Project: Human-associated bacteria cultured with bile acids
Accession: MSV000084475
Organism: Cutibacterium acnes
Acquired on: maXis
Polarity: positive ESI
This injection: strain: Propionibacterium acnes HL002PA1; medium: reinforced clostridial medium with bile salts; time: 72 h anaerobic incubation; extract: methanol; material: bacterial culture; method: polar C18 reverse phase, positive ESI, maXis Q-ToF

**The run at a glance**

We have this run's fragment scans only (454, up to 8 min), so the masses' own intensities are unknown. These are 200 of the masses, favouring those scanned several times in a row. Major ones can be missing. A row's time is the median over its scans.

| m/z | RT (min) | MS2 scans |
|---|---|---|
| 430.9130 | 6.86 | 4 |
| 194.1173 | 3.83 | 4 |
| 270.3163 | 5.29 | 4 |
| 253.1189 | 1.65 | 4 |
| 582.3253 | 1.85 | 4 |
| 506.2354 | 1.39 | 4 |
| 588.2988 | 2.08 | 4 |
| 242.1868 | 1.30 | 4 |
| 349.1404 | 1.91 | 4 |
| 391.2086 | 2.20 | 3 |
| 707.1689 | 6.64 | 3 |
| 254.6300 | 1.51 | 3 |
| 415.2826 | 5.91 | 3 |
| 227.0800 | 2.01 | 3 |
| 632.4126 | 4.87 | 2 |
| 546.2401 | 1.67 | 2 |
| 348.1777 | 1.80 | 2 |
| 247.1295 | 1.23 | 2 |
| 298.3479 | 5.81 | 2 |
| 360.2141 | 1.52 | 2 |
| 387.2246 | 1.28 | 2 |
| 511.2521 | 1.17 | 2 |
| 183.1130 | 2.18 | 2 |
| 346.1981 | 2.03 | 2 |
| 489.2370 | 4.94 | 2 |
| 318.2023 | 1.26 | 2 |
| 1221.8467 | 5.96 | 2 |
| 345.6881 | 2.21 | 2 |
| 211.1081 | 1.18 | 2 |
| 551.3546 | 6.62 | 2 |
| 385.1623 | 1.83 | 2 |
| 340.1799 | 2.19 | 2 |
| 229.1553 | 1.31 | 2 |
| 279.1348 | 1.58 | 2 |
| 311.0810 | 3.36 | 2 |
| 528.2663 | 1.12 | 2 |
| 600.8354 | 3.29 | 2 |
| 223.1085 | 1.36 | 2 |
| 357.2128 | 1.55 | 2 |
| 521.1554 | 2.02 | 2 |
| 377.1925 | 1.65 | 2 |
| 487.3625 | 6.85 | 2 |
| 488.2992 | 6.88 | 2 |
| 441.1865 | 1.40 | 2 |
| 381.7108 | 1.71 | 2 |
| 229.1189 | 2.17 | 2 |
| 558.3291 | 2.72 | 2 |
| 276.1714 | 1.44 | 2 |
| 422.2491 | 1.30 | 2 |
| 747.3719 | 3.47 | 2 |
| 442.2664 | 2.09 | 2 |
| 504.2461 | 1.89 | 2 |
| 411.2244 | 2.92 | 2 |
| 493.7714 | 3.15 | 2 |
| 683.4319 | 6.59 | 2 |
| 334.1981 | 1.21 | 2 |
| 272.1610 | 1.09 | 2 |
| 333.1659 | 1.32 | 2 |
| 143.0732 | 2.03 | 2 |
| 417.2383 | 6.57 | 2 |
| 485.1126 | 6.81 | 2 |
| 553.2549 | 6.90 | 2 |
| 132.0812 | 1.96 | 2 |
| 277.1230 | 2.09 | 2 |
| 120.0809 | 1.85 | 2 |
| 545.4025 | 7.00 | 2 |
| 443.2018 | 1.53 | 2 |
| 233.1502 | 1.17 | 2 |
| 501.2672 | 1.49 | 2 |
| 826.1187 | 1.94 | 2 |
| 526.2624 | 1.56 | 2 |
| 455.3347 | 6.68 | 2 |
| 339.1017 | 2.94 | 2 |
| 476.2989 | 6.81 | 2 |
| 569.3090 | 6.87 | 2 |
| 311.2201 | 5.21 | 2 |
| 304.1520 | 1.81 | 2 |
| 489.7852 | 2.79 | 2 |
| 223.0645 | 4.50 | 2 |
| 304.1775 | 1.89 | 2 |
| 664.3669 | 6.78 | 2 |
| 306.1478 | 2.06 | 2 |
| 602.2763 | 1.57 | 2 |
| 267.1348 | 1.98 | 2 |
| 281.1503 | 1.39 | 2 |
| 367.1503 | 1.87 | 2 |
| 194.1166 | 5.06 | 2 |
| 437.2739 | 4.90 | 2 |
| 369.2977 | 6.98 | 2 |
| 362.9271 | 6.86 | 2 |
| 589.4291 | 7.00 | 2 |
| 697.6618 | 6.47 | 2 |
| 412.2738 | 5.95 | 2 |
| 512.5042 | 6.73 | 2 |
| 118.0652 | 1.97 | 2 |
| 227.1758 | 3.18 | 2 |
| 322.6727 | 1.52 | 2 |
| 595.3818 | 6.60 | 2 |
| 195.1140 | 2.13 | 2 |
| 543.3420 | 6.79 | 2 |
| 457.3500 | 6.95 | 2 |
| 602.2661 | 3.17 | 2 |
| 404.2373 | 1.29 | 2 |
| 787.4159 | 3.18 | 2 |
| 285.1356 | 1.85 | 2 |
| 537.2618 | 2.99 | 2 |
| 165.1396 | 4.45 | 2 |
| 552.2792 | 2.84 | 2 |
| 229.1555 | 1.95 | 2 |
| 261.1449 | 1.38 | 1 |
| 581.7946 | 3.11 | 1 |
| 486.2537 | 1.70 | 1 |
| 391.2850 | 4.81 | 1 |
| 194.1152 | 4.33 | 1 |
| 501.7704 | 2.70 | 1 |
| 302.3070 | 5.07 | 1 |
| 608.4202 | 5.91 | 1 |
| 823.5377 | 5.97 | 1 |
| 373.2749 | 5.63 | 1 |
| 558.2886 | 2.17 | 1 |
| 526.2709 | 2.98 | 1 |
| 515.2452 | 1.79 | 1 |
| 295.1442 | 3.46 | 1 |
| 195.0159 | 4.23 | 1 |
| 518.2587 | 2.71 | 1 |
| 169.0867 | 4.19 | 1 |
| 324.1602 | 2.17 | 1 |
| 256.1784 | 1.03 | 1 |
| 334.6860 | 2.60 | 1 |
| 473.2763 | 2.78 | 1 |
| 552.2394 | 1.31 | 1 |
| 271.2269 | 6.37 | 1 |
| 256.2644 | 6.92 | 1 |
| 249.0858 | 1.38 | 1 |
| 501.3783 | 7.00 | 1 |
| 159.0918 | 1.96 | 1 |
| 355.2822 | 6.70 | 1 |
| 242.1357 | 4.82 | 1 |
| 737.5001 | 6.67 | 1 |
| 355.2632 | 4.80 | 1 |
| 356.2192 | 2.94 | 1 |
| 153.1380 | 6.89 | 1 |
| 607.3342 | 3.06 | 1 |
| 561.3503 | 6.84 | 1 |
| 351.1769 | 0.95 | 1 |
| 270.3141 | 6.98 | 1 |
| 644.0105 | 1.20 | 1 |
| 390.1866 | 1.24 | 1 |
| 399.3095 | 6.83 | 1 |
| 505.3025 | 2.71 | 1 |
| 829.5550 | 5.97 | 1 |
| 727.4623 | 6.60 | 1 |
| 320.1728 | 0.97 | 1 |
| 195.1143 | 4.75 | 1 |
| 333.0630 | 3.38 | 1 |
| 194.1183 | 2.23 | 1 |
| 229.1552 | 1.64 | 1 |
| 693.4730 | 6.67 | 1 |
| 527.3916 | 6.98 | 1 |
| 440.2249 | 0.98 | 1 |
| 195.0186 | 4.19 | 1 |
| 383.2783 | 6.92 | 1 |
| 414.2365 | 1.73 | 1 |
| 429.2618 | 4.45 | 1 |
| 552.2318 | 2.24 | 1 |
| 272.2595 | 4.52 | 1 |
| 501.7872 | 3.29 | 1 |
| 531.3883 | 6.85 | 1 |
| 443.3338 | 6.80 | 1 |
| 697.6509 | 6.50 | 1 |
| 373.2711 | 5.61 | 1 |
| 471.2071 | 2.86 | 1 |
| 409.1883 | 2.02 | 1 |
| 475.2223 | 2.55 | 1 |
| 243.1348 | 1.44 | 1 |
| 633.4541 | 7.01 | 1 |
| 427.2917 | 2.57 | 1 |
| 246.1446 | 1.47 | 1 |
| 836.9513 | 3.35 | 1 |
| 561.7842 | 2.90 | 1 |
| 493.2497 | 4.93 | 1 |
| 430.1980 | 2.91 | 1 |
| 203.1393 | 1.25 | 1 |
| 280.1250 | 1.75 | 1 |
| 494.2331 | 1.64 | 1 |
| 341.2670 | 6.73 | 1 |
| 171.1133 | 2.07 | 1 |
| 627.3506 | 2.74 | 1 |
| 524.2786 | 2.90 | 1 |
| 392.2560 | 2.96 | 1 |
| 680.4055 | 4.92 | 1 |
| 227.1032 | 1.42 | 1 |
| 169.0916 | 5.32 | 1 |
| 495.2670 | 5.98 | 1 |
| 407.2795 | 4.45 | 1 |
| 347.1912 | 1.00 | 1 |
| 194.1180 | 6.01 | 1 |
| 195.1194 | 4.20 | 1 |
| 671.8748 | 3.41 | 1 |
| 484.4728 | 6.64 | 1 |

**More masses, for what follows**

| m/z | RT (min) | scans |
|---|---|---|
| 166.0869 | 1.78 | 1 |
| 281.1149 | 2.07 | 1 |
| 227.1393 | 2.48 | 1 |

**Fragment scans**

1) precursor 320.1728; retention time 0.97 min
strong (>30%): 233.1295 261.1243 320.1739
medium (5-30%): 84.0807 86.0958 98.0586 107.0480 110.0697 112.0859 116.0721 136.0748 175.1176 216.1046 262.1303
Tentatively N=C(N)NCCCC1NC(=O)C(Cc2ccc(O)cc2)NC1=O or a related isomer (C15H21N5O3, [M+H]+).
Peak formulas, by exact mass: 84.0807 = C5H10N+; 86.0958 = C5H12N+; 107.0480 = C5H5N3+•; 136.0748 = C8H10NO+ (loss of C7H12N4O2); 233.1295 = C13H17N2O2+ (loss of C2H5N3O); 261.1243 = C14H17N2O3+ (loss of CH5N3); 320.1739 = C15H22N5O3+ precursor

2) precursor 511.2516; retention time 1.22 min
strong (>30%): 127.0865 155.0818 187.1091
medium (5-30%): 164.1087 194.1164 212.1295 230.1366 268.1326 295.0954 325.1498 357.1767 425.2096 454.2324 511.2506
Tentatively CC(NC(=O)C1CCCN1C(=O)CNC(=O)C1CC(O)CN1C(=O)C1CCCN1C(=O)CN)C(=O)O or a related isomer (C22H34N6O8, [M+H]+). Class: Polypeptides.
Peak formulas, by exact mass: 127.0865 = C6H11N2O+; 155.0818 = C7H11N2O2+; 212.1295 = C14H16N2+•; 268.1326 = C17H18NO2+; 325.1498 = C14H21N4O5+ (loss of C8H14N2O3); 357.1767 = C15H25N4O6+ (loss of C7H10N2O2); 511.2506 = C22H35N6O8+ precursor

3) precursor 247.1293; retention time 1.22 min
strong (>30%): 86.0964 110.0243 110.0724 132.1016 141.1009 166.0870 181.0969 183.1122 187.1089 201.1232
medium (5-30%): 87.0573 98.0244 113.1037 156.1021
Tentative: aspartylleucine (C10H18N2O5, [M+H]+), CC(C)CC(NC(=O)C(N)CC(=O)O)C(=O)O, or a close isomer. Compound class: Carboxylic acids and derivatives.
Peak formulas, by exact mass: 86.0964 = C5H12N+ (loss of C5H7NO5); 98.0244 = C4H4NO2+ (loss of C6H15NO3); 110.0243 = C5H4NO2+; 132.1016 = C6H14NO2+ (loss of C4H5NO3); 156.1021 = C8H14NO2+ (loss of C2H5NO3); 166.0870 = C9H12NO2+; 183.1122 = C9H15N2O2+ (loss of CH2O2 + H2O); 201.1232 = C9H17N2O3+ (loss of CH2O2)

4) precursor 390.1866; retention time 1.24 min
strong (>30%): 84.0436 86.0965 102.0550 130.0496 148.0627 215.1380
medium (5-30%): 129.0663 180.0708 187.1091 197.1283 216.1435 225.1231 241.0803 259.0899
Tentatively Glu-Leu-Glu, CC(C)CC(NC(=O)C(N)CCC(=O)O)C(=O)NC(CCC(=O)O)C(=O)O or a related isomer (C16H27N3O8, [M+H]+). Class: Polypeptides.
Peak formulas, by exact mass: 84.0436 = C4H6NO+; 86.0965 = C5H12N+; 102.0550 = C4H8NO2+; 129.0663 = C5H9N2O2+; 130.0496 = C5H8NO3+; 148.0627 = C8H8N2O+•; 197.1283 = C10H17N2O2+ (loss of C6H11NO6); 215.1380 = C10H19N2O3+ (loss of C6H9NO5); 225.1231 = C11H17N2O3+ (loss of C5H11NO5)

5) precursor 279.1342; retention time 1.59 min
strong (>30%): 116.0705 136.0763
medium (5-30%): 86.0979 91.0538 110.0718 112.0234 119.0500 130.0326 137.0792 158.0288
tyrosyl-proline, NC(Cc1ccc(O)cc1)C(=O)N1CCCC1C(=O)O or a close isomer (C14H18N2O4, [M+H]+). Class: Carboxylic acids and derivatives.
Peak formulas, by exact mass: 91.0538 = C7H7+ (loss of C7H12N2O4); 116.0705 = C5H10NO2+ (loss of C9H9NO2); 119.0500 = C8H7O+ (loss of C6H12N2O3); 136.0763 = C8H10NO+ (loss of C6H9NO3)

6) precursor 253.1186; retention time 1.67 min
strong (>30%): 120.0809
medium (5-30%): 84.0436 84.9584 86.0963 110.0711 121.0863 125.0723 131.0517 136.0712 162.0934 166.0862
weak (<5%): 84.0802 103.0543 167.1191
Likely formula C12H16N2O4 ([M+H]+, ion C12H17N2O4+). Class: Carboxylic acids and derivatives.
Chance of each structure for C12H16N2O4 [M+H]+: 0.14 H-Phe-Ser-OH, NC(Cc1ccccc1)C(=O)NC(CO)C(=O)O; 0.13 Ser-phe, NC(CO)C(=O)NC(Cc1ccccc1)C(=O)O; 0.73 something else
Peak formulas, by exact mass: 84.0436 = C4H6NO+ (loss of C8H11NO3); 84.0802 = C5H10N+ (loss of C7H7NO4); 86.0963 = C5H12N+ (loss of C7H5NO4); 103.0543 = C8H7+ (loss of C4H10N2O4); 120.0809 = C8H10N+ (loss of C4H7NO4); 166.0862 = C9H12NO2+ (loss of C3H5NO2)

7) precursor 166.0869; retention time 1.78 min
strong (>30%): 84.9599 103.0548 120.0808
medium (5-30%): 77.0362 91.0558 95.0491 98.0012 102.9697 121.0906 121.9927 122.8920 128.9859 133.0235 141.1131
[M+H]+ of C9H11NO2, probably Phenylalanine, NC(Cc1ccccc1)C(=O)O. This scan alone may not settle the call.
Chance of each structure for C9H11NO2 [M+H]+: 0.76 Phenylalanine, NC(Cc1ccccc1)C(=O)O; 0.24 something else
Peak formulas, by exact mass: 95.0491 = C6H7O+ (loss of C3H5NO); 103.0548 = C8H7+ (loss of CH5NO2); 120.0808 = C8H10N+ phenylalanine immonium

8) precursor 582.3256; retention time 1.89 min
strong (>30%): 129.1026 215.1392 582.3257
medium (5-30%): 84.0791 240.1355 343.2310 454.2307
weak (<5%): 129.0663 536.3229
Likely formula C26H43N7O8 ([M+H]+, ion C26H44N7O8+). Class: Polypeptides.
Peak formulas, by exact mass: 129.0663 = C5H9N2O2+; 129.1026 = C6H13N2O+; 215.1392 = C10H19N2O3+; 343.2310 = C11H31N6O6+; 454.2307 = C20H32N5O7+ (loss of C6H12N2O); 582.3257 = C26H44N7O8+ precursor

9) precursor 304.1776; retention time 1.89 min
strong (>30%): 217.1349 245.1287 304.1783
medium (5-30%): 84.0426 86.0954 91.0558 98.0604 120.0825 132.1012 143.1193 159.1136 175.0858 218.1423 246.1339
[M+H]+ of C15H21N5O2; probably N=C(N)NCCCC1NC(=O)C(Cc2ccccc2)NC1=O or a near isomer. Class: Carboxylic acids and derivatives.
Peak formulas, by exact mass: 98.0604 = C5H8NO+; 132.1012 = C6H14NO2+ (loss of C9H8N4); 159.1136 = C7H15N2O2+ (loss of C8H7N3); 175.0858 = C10H11N2O+ (loss of C5H11N3O); 245.1287 = C14H17N2O2+ (loss of CH5N3); 304.1783 = C15H22N5O2+ precursor

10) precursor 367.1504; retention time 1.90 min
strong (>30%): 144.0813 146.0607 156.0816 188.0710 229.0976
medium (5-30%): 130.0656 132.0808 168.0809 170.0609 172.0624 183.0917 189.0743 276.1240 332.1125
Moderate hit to 1-beta-D-Glucopyranosyl-L-tryptophan, NC(Cc1cn(C2OC(CO)C(O)C(O)C2O)c2ccccc12)C(=O)O; C17H22N2O7 as [M+H]+. The formula is firmer than the structure. Class: Nucleosides, nucleotides, and analogues > Nucleoside and nucleotide analogues.
Peak formulas, by exact mass: 130.0656 = C9H8N+; 132.0808 = C9H10N+; 144.0813 = C10H10N+; 146.0607 = C9H8NO+; 156.0816 = C11H10N+; 168.0809 = C12H10N+ (loss of C5H13NO7); 170.0609 = C11H8NO+ (loss of C6H15NO6); 172.0624 = C10H8N2O+•; 183.0917 = C12H11N2+ (loss of C5H12O7); 188.0710 = C11H10NO2+ (loss of C6H13NO5); 229.0976 = C13H13N2O2+ (loss of C4H10O5); 276.1240 = C15H18NO4+ (loss of C2H5NO3); 332.1125 = C17H18NO6+ (loss of H2O + NH3)

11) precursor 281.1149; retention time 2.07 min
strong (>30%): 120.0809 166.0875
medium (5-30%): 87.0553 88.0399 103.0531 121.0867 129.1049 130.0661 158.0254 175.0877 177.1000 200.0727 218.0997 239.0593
Tentatively Asp-Phe, NC(CC(=O)O)C(=O)NC(Cc1ccccc1)C(=O)O or a related isomer (C13H16N2O5, [M+H]+). Class: Carboxylic acids and derivatives. This scan alone may not settle the call.
Peak formulas, by exact mass: 87.0553 = C3H7N2O+ (loss of C10H10O4); 88.0399 = C3H6NO2+ (loss of C10H11NO3); 120.0809 = C8H10N+ (loss of C5H7NO5); 130.0661 = C9H8N+ (loss of C4H9NO5)

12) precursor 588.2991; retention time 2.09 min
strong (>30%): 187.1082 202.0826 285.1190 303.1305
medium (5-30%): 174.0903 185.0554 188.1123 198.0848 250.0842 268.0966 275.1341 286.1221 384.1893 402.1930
Likely formula C24H41N7O10 ([M+H]+, ion C24H42N7O10+). Class: Carboxylic acids and derivatives.
Peak formulas, by exact mass: 185.0554 = C7H9N2O4+; 187.1082 = C8H15N2O3+; 250.0842 = C12H8N7+; 268.0966 = C16H14NO3+; 275.1341 = C10H19N4O5+; 303.1305 = C11H19N4O6+

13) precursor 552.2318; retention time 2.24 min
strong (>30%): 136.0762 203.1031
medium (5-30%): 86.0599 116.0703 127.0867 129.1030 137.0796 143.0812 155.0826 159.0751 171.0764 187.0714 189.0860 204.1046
Tentatively CC(NC(=O)C(N)CC(=O)O)C(=O)NC(Cc1ccc(O)cc1)C(=O)N1CCCC1C(=O)NC(CO)C(=O)O or a related isomer (C24H33N5O10, [M+H]+). Class: Polypeptides.
Chance of each structure for C24H33N5O10 [M+H]+: 0.07 CC(NC(=O)C(N)CC(=O)O)C(=O)NC(Cc1ccc(O)cc1)C(=O)N1CCCC1C(=O)NC(CO)C(=O)O; 0.03 NCC(=O)NC(CCC(=O)O)C(=O)NC(Cc1ccc(O)cc1)C(=O)N1CCCC1C(=O)NC(CO)C(=O)O (in silico); 0.90 something else
Peak formulas, by exact mass: 86.0599 = C4H8NO+; 116.0703 = C5H10NO2+; 127.0867 = C6H11N2O+; 129.1030 = C6H13N2O+; 136.0762 = C8H10NO+; 143.0812 = C6H11N2O2+; 171.0764 = C7H11N2O3+; 187.0714 = C7H11N2O4+; 189.0860 = C7H13N2O4+; 203.1031 = C8H15N2O4+

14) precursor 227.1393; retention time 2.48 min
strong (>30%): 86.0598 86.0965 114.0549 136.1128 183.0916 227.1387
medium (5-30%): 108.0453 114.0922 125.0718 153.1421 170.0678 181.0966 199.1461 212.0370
[M+H]+ of C11H18N2O3; probably cyclo(L-Leu-L-4-Hyp), CC(C)CC1NC(=O)C2CC(O)CN2C1=O or a near isomer. Class: Carboxylic acids and derivatives.
Chance of each structure for C11H18N2O3 [M+H]+: 0.25 cyclo(L-Leu-L-4-Hyp), CC(C)CC1NC(=O)C2CC(O)CN2C1=O; 0.13 CC(C)CC1NC(=O)C2C(O)CCN2C1=O; 0.05 CCC(C)C1NC(=O)C2CC(O)CN2C1=O; 0.57 something else
Peak formulas, by exact mass: 86.0598 = C4H8NO+ (loss of C7H11NO2); 86.0965 = C5H12N+ (loss of C6H7NO3); 108.0453 = C6H6NO+ (loss of C5H13NO2); 114.0549 = C5H8NO2+ (loss of C6H11NO); 114.0922 = C6H12NO+ (loss of C5H7NO2); 125.0718 = C6H9N2O+ (loss of C5H10O2); 136.1128 = C9H14N+ (loss of C2H5NO3); 170.0678 = C7H10N2O3+•; 181.0966 = C9H13N2O2+ (loss of C2H6O); 227.1387 = C11H19N2O3+ precursor

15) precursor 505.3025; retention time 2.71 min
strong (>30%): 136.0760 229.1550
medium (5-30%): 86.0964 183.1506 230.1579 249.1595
Tentatively CCC(C)C(NC(=O)C1CCCN1C(=O)C(NC(=O)C(N)Cc1ccc(O)cc1)C(C)CC)C(=O)O or a related isomer (C26H40N4O6, [M+H]+). Class: Polypeptides.
Chance of each structure for C26H40N4O6 [M+H]+: 0.38 CCC(C)C(NC(=O)C1CCCN1C(=O)C(NC(=O)C(N)Cc1ccc(O)cc1)C(C)CC)C(=O)O; 0.03 CCC(C)C(NC(=O)C1CCCN1C(=O)C(CC(C)C)NC(=O)C(N)Cc1ccc(O)cc1)C(=O)O (in silico); 0.03 CCC(C)C(NC(=O)C(N)Cc1ccc(O)cc1)C(=O)N1CCCC1C(=O)NC(CC(C)C)C(=O)O (in silico); 0.56 something else
Peak formulas, by exact mass: 86.0964 = C5H12N+; 136.0760 = C8H10NO+; 229.1550 = C11H21N2O3+; 249.1595 = C14H21N2O2+

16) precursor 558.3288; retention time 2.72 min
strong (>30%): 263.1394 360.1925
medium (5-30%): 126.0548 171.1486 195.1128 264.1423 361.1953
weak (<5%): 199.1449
[M+H]+ of C29H43N5O6; probably CC(C)C(N)C(=O)NC(C(=O)N1CCCC1C(=O)N1CCCC1C(=O)NC(Cc1ccccc1)C(=O)O)C(C)C or a near isomer. Class: Polypeptides.
Peak formulas, by exact mass: 126.0548 = C6H8NO2+; 171.1486 = C9H19N2O+; 195.1128 = C10H15N2O2+; 199.1449 = C10H19N2O2+; 263.1394 = C14H19N2O3+; 360.1925 = C19H26N3O4+ (loss of C10H18N2O2)

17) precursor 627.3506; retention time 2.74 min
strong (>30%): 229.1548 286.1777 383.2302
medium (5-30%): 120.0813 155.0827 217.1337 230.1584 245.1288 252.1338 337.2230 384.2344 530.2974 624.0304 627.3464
[M+H]+ of C32H46N6O7; probably Isoleucine, L-prolyl-phenylalanyl-prolylglycyl-prolyl-, CCC(C)C(NC(=O)C1CCCN1C(=O)CNC(=O)C1CCCN1C(=O)C(Cc1ccccc1)NC(=O)C1CCCN1)C(=O)O or a near isomer. Class: Polypeptides.
Peak formulas, by exact mass: 120.0813 = C8H10N+; 217.1337 = C13H17N2O+; 229.1548 = C11H21N2O3+; 245.1288 = C14H17N2O2+; 252.1338 = C12H18N3O3+; 530.2974 = C27H40N5O6+ (loss of C5H7NO); 627.3464 = C32H47N6O7+ precursor

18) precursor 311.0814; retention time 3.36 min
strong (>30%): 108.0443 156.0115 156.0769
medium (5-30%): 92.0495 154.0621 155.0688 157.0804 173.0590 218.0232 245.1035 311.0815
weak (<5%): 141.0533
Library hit: Sulfadimethoxine; C12H14N4O4S; [M+H]+; COc1cc(NS(=O)(=O)c2ccc(N)cc2)nc(OC)n1. Ambiguous: Sulfadoxine (COc1ncnc(NS(=O)(=O)c2ccc(N)cc2)c1OC) fits too. Class: Benzenoids / Benzene and substituted derivatives.
Peak formulas, by exact mass: 92.0495 = C6H6N+; 108.0443 = C6H6NO+; 156.0115 = C6H6NO2S+ (loss of C6H9N3O2); 156.0769 = C6H10N3O2+ (loss of C6H5NO2S); 218.0232 = C6H8N3O4S+ (loss of C6H7N); 245.1035 = C12H13N4O2+ (loss of H2O2S); 311.0815 = C12H15N4O4S+ precursor

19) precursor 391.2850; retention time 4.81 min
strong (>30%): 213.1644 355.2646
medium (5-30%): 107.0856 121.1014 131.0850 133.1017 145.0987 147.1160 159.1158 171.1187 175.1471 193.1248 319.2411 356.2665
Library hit: cholic acid; C24H40O5; [M+H-H2O]+; CC(CCC(=O)O)C1CCC2C3C(O)CC4CC(O)CCC4(C)C3CC(O)C12C. Could also be 1beta,3alpha,7alpha-Trihydroxy-5beta-cholan-24-oic Acid (CC(CCC(=O)O)C1CCC2C3C(O)CC4CC(O)CC(O)C4(C)C3CCC12C). Class: Lipids and lipid-like molecules > Steroids and steroid derivatives.
Peak formulas, by exact mass: 107.0856 = C8H11+; 121.1014 = C9H13+; 131.0850 = C10H11+; 133.1017 = C10H13+; 147.1160 = C11H15+; 175.1471 = C13H19+; 213.1644 = C16H21+ (loss of C8H18O4); 319.2411 = C24H31+; 355.2646 = C24H35O2+ (loss of 2 H2O)

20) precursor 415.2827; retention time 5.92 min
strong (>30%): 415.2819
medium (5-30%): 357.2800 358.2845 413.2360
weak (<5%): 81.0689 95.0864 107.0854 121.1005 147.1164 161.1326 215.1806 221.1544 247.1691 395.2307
ChenoDeoxyCholic acid, CC(CCC(=O)O)C1CCC2C3C(O)CC4CC(O)CCC4(C)C3CCC12C or a close isomer (C24H40O4, [M+Na]+). Class: Steroids and steroid derivatives.
Peak formulas, by exact mass: 81.0689 = C6H9+; 95.0864 = C7H11+; 107.0854 = C8H11+; 121.1005 = C9H13+; 147.1164 = C11H15+; 161.1326 = C12H17+; 215.1806 = C16H23+; 221.1544 = C14H21O2+ (loss of C10H19NaO2); 247.1691 = C16H23O2+ (loss of C8H17NaO2); 357.2800 = C24H37O2+; 415.2819 = C24H40NaO4+ precursor

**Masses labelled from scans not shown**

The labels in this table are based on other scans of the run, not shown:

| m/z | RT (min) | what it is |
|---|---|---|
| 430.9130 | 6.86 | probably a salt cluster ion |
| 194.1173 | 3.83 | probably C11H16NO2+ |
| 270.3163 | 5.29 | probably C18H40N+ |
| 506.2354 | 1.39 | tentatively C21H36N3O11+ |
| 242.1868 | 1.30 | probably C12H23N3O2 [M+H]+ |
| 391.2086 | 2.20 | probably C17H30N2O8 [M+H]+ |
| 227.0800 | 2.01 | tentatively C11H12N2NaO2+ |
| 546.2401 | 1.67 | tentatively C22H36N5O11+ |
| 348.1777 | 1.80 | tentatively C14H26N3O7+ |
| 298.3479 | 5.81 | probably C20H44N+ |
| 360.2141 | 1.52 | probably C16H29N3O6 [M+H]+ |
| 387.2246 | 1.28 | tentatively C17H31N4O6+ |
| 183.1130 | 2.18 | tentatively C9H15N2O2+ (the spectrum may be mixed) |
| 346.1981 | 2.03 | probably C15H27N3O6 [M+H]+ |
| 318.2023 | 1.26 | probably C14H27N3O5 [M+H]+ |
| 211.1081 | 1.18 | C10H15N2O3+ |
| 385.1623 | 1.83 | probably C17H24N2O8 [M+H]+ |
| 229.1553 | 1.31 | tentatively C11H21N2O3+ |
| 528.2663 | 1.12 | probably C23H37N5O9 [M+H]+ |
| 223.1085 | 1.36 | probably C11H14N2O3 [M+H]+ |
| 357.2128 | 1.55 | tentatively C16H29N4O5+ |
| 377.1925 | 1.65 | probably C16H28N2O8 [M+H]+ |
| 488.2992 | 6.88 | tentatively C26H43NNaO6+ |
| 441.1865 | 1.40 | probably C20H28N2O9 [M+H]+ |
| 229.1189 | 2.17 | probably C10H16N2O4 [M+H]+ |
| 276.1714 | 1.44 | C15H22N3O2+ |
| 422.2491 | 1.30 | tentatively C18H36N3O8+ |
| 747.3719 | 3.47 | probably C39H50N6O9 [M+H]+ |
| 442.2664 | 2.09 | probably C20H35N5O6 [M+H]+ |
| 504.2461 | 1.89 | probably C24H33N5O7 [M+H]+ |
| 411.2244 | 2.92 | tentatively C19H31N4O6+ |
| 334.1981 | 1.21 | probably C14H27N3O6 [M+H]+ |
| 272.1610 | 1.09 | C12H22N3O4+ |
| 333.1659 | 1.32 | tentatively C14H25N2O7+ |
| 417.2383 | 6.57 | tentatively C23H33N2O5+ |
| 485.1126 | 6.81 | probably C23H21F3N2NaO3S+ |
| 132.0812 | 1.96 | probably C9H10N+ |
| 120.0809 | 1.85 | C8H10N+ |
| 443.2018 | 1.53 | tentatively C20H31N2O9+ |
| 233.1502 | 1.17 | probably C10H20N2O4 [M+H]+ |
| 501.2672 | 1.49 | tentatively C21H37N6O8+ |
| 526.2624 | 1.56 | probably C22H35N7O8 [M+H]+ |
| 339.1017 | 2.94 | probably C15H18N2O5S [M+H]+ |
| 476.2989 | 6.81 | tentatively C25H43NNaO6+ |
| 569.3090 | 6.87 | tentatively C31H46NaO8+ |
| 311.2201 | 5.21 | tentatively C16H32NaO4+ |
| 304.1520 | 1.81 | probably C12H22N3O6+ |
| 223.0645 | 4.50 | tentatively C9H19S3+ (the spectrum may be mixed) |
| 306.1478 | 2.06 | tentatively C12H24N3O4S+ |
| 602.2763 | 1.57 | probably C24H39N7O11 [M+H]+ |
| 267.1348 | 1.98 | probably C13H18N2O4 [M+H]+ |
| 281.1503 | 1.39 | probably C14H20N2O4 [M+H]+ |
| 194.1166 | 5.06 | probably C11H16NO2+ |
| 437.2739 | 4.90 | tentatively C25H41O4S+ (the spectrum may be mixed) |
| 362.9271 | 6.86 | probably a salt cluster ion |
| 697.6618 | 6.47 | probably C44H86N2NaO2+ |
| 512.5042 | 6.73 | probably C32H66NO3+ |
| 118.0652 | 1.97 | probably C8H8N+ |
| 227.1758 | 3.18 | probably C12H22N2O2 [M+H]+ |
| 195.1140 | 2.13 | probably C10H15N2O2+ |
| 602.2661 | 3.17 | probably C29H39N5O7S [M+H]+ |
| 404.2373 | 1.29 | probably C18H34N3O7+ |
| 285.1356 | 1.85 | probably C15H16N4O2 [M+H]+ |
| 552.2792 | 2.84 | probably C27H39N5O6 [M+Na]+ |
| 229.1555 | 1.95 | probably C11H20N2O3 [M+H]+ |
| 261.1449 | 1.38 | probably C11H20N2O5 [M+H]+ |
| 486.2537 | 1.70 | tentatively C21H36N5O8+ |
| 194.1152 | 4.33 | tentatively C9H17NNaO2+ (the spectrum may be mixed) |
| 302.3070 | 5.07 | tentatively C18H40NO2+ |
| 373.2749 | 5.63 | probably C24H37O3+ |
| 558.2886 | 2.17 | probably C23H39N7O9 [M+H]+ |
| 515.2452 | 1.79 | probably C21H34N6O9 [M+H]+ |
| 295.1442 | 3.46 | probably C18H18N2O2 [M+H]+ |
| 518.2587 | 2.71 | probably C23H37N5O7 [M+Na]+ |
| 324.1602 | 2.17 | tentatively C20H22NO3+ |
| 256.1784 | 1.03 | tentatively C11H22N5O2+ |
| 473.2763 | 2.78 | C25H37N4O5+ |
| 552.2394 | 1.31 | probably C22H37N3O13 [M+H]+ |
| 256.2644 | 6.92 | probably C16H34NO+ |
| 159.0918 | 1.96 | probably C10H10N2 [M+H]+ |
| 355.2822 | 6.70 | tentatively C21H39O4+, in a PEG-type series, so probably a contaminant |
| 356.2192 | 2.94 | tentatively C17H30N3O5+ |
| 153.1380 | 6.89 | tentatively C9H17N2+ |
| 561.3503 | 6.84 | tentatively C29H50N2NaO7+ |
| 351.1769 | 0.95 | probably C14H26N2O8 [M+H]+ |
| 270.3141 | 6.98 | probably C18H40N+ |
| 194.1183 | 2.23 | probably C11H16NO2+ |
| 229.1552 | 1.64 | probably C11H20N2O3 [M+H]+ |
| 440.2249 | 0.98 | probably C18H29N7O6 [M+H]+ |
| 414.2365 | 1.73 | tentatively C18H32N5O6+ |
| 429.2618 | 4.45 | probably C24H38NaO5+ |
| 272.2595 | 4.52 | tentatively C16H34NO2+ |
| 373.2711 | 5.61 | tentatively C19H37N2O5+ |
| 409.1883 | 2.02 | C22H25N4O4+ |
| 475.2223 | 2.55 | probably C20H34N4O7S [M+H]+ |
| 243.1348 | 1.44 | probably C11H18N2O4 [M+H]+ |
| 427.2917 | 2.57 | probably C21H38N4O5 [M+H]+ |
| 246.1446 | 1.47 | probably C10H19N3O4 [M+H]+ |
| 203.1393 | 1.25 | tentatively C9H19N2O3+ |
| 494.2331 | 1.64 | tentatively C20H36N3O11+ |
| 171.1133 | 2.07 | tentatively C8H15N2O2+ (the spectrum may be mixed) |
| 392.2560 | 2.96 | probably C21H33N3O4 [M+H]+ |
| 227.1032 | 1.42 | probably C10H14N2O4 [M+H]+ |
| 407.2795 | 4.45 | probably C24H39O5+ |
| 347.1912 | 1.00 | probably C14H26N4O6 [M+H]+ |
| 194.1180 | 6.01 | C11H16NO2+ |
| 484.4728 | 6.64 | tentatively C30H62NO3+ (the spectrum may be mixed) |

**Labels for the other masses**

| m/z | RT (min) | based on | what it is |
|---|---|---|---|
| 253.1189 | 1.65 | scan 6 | probably C12H16N2O4 [M+H]+ |
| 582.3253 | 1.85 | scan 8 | probably C26H43N7O8 [M+H]+ |
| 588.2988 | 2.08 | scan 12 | probably C24H41N7O10 [M+H]+ |
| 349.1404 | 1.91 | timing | probably [M+H-H2O]+ of the molecule that gives 367.1503 (tentatively 1-beta-D-Glucopyranosyl-L-tryptophan or an isomer) |
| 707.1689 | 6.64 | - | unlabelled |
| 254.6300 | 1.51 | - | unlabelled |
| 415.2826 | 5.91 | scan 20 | ChenoDeoxyCholic acid or an isomer, C24H40O4 [M+Na]+ |
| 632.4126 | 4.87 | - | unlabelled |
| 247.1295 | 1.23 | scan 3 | tentatively aspartylleucine or an isomer, C10H18N2O5 [M+H]+ |
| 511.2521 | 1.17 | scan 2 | tentatively CC(NC(=O)C1CCCN1C(=O)CNC(=O)C1CC(O)CN1C(=O)C1CCCN1C(=O)CN)C(=O)O or an isomer, C22H34N6O8 [M+H]+ |
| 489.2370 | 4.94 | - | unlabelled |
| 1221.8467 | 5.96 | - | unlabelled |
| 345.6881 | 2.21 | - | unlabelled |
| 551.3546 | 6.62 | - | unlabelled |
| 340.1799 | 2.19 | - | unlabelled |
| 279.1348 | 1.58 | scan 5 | tyrosyl-proline or an isomer, C14H18N2O4 [M+H]+ |
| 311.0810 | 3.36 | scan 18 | putatively Sulfadimethoxine or an isomer, C12H14N4O4S [M+H]+, often an added standard |
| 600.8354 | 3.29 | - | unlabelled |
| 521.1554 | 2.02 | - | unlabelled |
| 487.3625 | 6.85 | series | probably a PEG-type polymer or detergent, one of a series 44.026 Da apart in neutral mass |
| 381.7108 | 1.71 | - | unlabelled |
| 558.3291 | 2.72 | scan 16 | likely CC(C)C(N)C(=O)NC(C(=O)N1CCCC1C(=O)N1CCCC1C(=O)NC(Cc1ccccc1)C(=O)O)C(C)C or an isomer, C29H43N5O6 [M+H]+ |
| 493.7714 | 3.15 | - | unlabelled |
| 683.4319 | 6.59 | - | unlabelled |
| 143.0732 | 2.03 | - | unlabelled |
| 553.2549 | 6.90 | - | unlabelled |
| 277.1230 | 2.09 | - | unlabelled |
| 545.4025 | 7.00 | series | probably a PEG-type polymer or detergent, one of a series 44.026 Da apart in neutral mass |
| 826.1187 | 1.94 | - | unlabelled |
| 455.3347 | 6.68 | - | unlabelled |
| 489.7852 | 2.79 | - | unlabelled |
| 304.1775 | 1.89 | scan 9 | likely N=C(N)NCCCC1NC(=O)C(Cc2ccccc2)NC1=O or an isomer, C15H21N5O2 [M+H]+ |
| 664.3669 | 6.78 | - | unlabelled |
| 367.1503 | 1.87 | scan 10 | tentatively 1-beta-D-Glucopyranosyl-L-tryptophan or an isomer, C17H22N2O7 [M+H]+ |
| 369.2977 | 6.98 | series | probably a PEG-type polymer or detergent, one of a series 44.026 Da apart in neutral mass |
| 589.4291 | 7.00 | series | probably a PEG-type polymer or detergent, one of a series 44.026 Da apart in neutral mass |
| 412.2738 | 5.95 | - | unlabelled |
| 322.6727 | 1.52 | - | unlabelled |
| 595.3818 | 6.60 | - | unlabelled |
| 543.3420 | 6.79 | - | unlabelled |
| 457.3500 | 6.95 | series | probably a PEG-type polymer or detergent, one of a series 44.026 Da apart in neutral mass |
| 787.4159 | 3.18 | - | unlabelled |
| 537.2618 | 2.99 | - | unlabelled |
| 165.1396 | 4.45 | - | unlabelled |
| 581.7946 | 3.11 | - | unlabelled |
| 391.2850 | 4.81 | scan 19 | putatively cholic acid or an isomer, C24H40O5 [M+H-H2O]+ |
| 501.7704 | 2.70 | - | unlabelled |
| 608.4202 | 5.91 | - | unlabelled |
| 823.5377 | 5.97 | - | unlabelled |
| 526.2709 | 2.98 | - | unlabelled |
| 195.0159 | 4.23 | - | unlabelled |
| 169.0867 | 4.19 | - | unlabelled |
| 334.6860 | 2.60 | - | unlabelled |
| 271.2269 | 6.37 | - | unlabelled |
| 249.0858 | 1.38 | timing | probably [M+Na]+ of the molecule that gives 227.1032 (C10H14N2O4) |
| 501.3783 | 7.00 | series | probably a PEG-type polymer or detergent, one of a series 44.026 Da apart in neutral mass |
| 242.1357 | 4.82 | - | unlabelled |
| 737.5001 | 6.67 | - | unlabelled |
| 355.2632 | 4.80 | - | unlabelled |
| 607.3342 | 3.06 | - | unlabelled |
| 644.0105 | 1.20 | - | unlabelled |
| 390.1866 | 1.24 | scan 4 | tentatively Glu-Leu-Glu or an isomer, C16H27N3O8 [M+H]+ |
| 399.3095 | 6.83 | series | probably a PEG-type polymer or detergent, one of a series 44.026 Da apart in neutral mass |
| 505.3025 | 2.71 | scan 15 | tentatively CCC(C)C(NC(=O)C1CCCN1C(=O)C(NC(=O)C(N)Cc1ccc(O)cc1)C(C)CC)C(=O)O or an isomer, C26H40N4O6 [M+H]+ |
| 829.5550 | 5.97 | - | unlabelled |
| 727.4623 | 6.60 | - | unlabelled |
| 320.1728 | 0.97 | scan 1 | tentatively N=C(N)NCCCC1NC(=O)C(Cc2ccc(O)cc2)NC1=O or an isomer, C15H21N5O3 [M+H]+ |
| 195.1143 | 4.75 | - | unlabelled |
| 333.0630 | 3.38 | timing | probably [M+Na]+ of the molecule that gives 311.0810 (putatively Sulfadimethoxine or an isomer), often an added standard |
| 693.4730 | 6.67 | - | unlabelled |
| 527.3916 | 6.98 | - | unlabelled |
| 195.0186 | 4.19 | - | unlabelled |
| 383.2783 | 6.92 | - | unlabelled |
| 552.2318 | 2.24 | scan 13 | tentatively CC(NC(=O)C(N)CC(=O)O)C(=O)NC(Cc1ccc(O)cc1)C(=O)N1CCCC1C(=O)NC(CO)C(=O)O or an isomer, C24H33N5O10 [M+H]+ |
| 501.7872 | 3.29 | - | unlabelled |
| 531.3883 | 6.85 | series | probably a PEG-type polymer or detergent, one of a series 44.026 Da apart in neutral mass |
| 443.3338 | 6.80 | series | probably a PEG-type polymer or detergent, one of a series 44.026 Da apart in neutral mass |
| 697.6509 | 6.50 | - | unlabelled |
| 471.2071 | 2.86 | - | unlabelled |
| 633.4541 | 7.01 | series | probably a PEG-type polymer or detergent, one of a series 44.026 Da apart in neutral mass |
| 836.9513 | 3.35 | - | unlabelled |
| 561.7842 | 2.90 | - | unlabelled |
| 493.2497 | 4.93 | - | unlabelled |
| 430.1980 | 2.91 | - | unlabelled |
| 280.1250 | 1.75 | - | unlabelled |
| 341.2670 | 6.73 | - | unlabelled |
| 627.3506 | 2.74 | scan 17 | likely Isoleucine, L-prolyl-phenylalanyl-prolylglycyl-prolyl- or an isomer, C32H46N6O7 [M+H]+ |
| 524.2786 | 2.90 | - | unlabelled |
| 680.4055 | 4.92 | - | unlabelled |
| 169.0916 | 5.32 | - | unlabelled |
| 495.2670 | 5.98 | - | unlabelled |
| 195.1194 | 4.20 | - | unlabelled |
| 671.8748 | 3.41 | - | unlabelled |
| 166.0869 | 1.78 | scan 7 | likely Phenylalanine, C9H11NO2 [M+H]+ |
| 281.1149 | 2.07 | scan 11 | tentatively Asp-Phe or an isomer, C13H16N2O5 [M+H]+ |
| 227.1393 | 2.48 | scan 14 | likely cyclo(L-Leu-L-4-Hyp) or an isomer, C11H18N2O3 [M+H]+ |

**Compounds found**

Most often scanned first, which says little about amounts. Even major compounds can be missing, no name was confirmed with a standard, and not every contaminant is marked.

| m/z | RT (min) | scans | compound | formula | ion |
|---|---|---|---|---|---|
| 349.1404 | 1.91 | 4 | tentatively 1-beta-D-Glucopyranosyl-L-tryptophan or an isomer | C17H22N2O7 | probably [M+H-H2O]+ |
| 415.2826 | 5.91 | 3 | ChenoDeoxyCholic acid or an isomer | C24H40O4 | [M+Na]+ |
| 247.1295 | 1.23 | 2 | tentatively aspartylleucine or an isomer | C10H18N2O5 | [M+H]+ |
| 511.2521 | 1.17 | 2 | tentatively CC(NC(=O)C1CCCN1C(=O)CNC(=O)C1CC(O)CN1C(=O)C1CCCN1C(=O)CN)C(=O)O or an isomer | C22H34N6O8 | [M+H]+ |
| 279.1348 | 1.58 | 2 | tyrosyl-proline or an isomer | C14H18N2O4 | [M+H]+ |
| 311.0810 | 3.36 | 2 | putatively Sulfadimethoxine or an isomer, often an added standard | C12H14N4O4S | [M+H]+ |
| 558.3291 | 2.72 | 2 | likely CC(C)C(N)C(=O)NC(C(=O)N1CCCC1C(=O)N1CCCC1C(=O)NC(Cc1ccccc1)C(=O)O)C(C)C or an isomer | C29H43N5O6 | [M+H]+ |
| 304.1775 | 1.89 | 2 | likely N=C(N)NCCCC1NC(=O)C(Cc2ccccc2)NC1=O or an isomer | C15H21N5O2 | [M+H]+ |
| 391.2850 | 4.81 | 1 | putatively cholic acid or an isomer | C24H40O5 | [M+H-H2O]+ |
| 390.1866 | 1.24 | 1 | tentatively Glu-Leu-Glu or an isomer | C16H27N3O8 | [M+H]+ |
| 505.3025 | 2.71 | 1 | tentatively CCC(C)C(NC(=O)C1CCCN1C(=O)C(NC(=O)C(N)Cc1ccc(O)cc1)C(C)CC)C(=O)O or an isomer | C26H40N4O6 | [M+H]+ |
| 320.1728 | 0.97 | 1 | tentatively N=C(N)NCCCC1NC(=O)C(Cc2ccc(O)cc2)NC1=O or an isomer | C15H21N5O3 | [M+H]+ |
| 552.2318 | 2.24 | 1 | tentatively CC(NC(=O)C(N)CC(=O)O)C(=O)NC(Cc1ccc(O)cc1)C(=O)N1CCCC1C(=O)NC(CO)C(=O)O or an isomer | C24H33N5O10 | [M+H]+ |
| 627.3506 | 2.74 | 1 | likely Isoleucine, L-prolyl-phenylalanyl-prolylglycyl-prolyl- or an isomer | C32H46N6O7 | [M+H]+ |
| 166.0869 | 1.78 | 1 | likely Phenylalanine | C9H11NO2 | [M+H]+ |
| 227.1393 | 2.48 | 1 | likely cyclo(L-Leu-L-4-Hyp) or an isomer | C11H18N2O3 | [M+H]+ |
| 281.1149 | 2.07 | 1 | tentatively Asp-Phe or an isomer | C13H16N2O5 | [M+H]+ |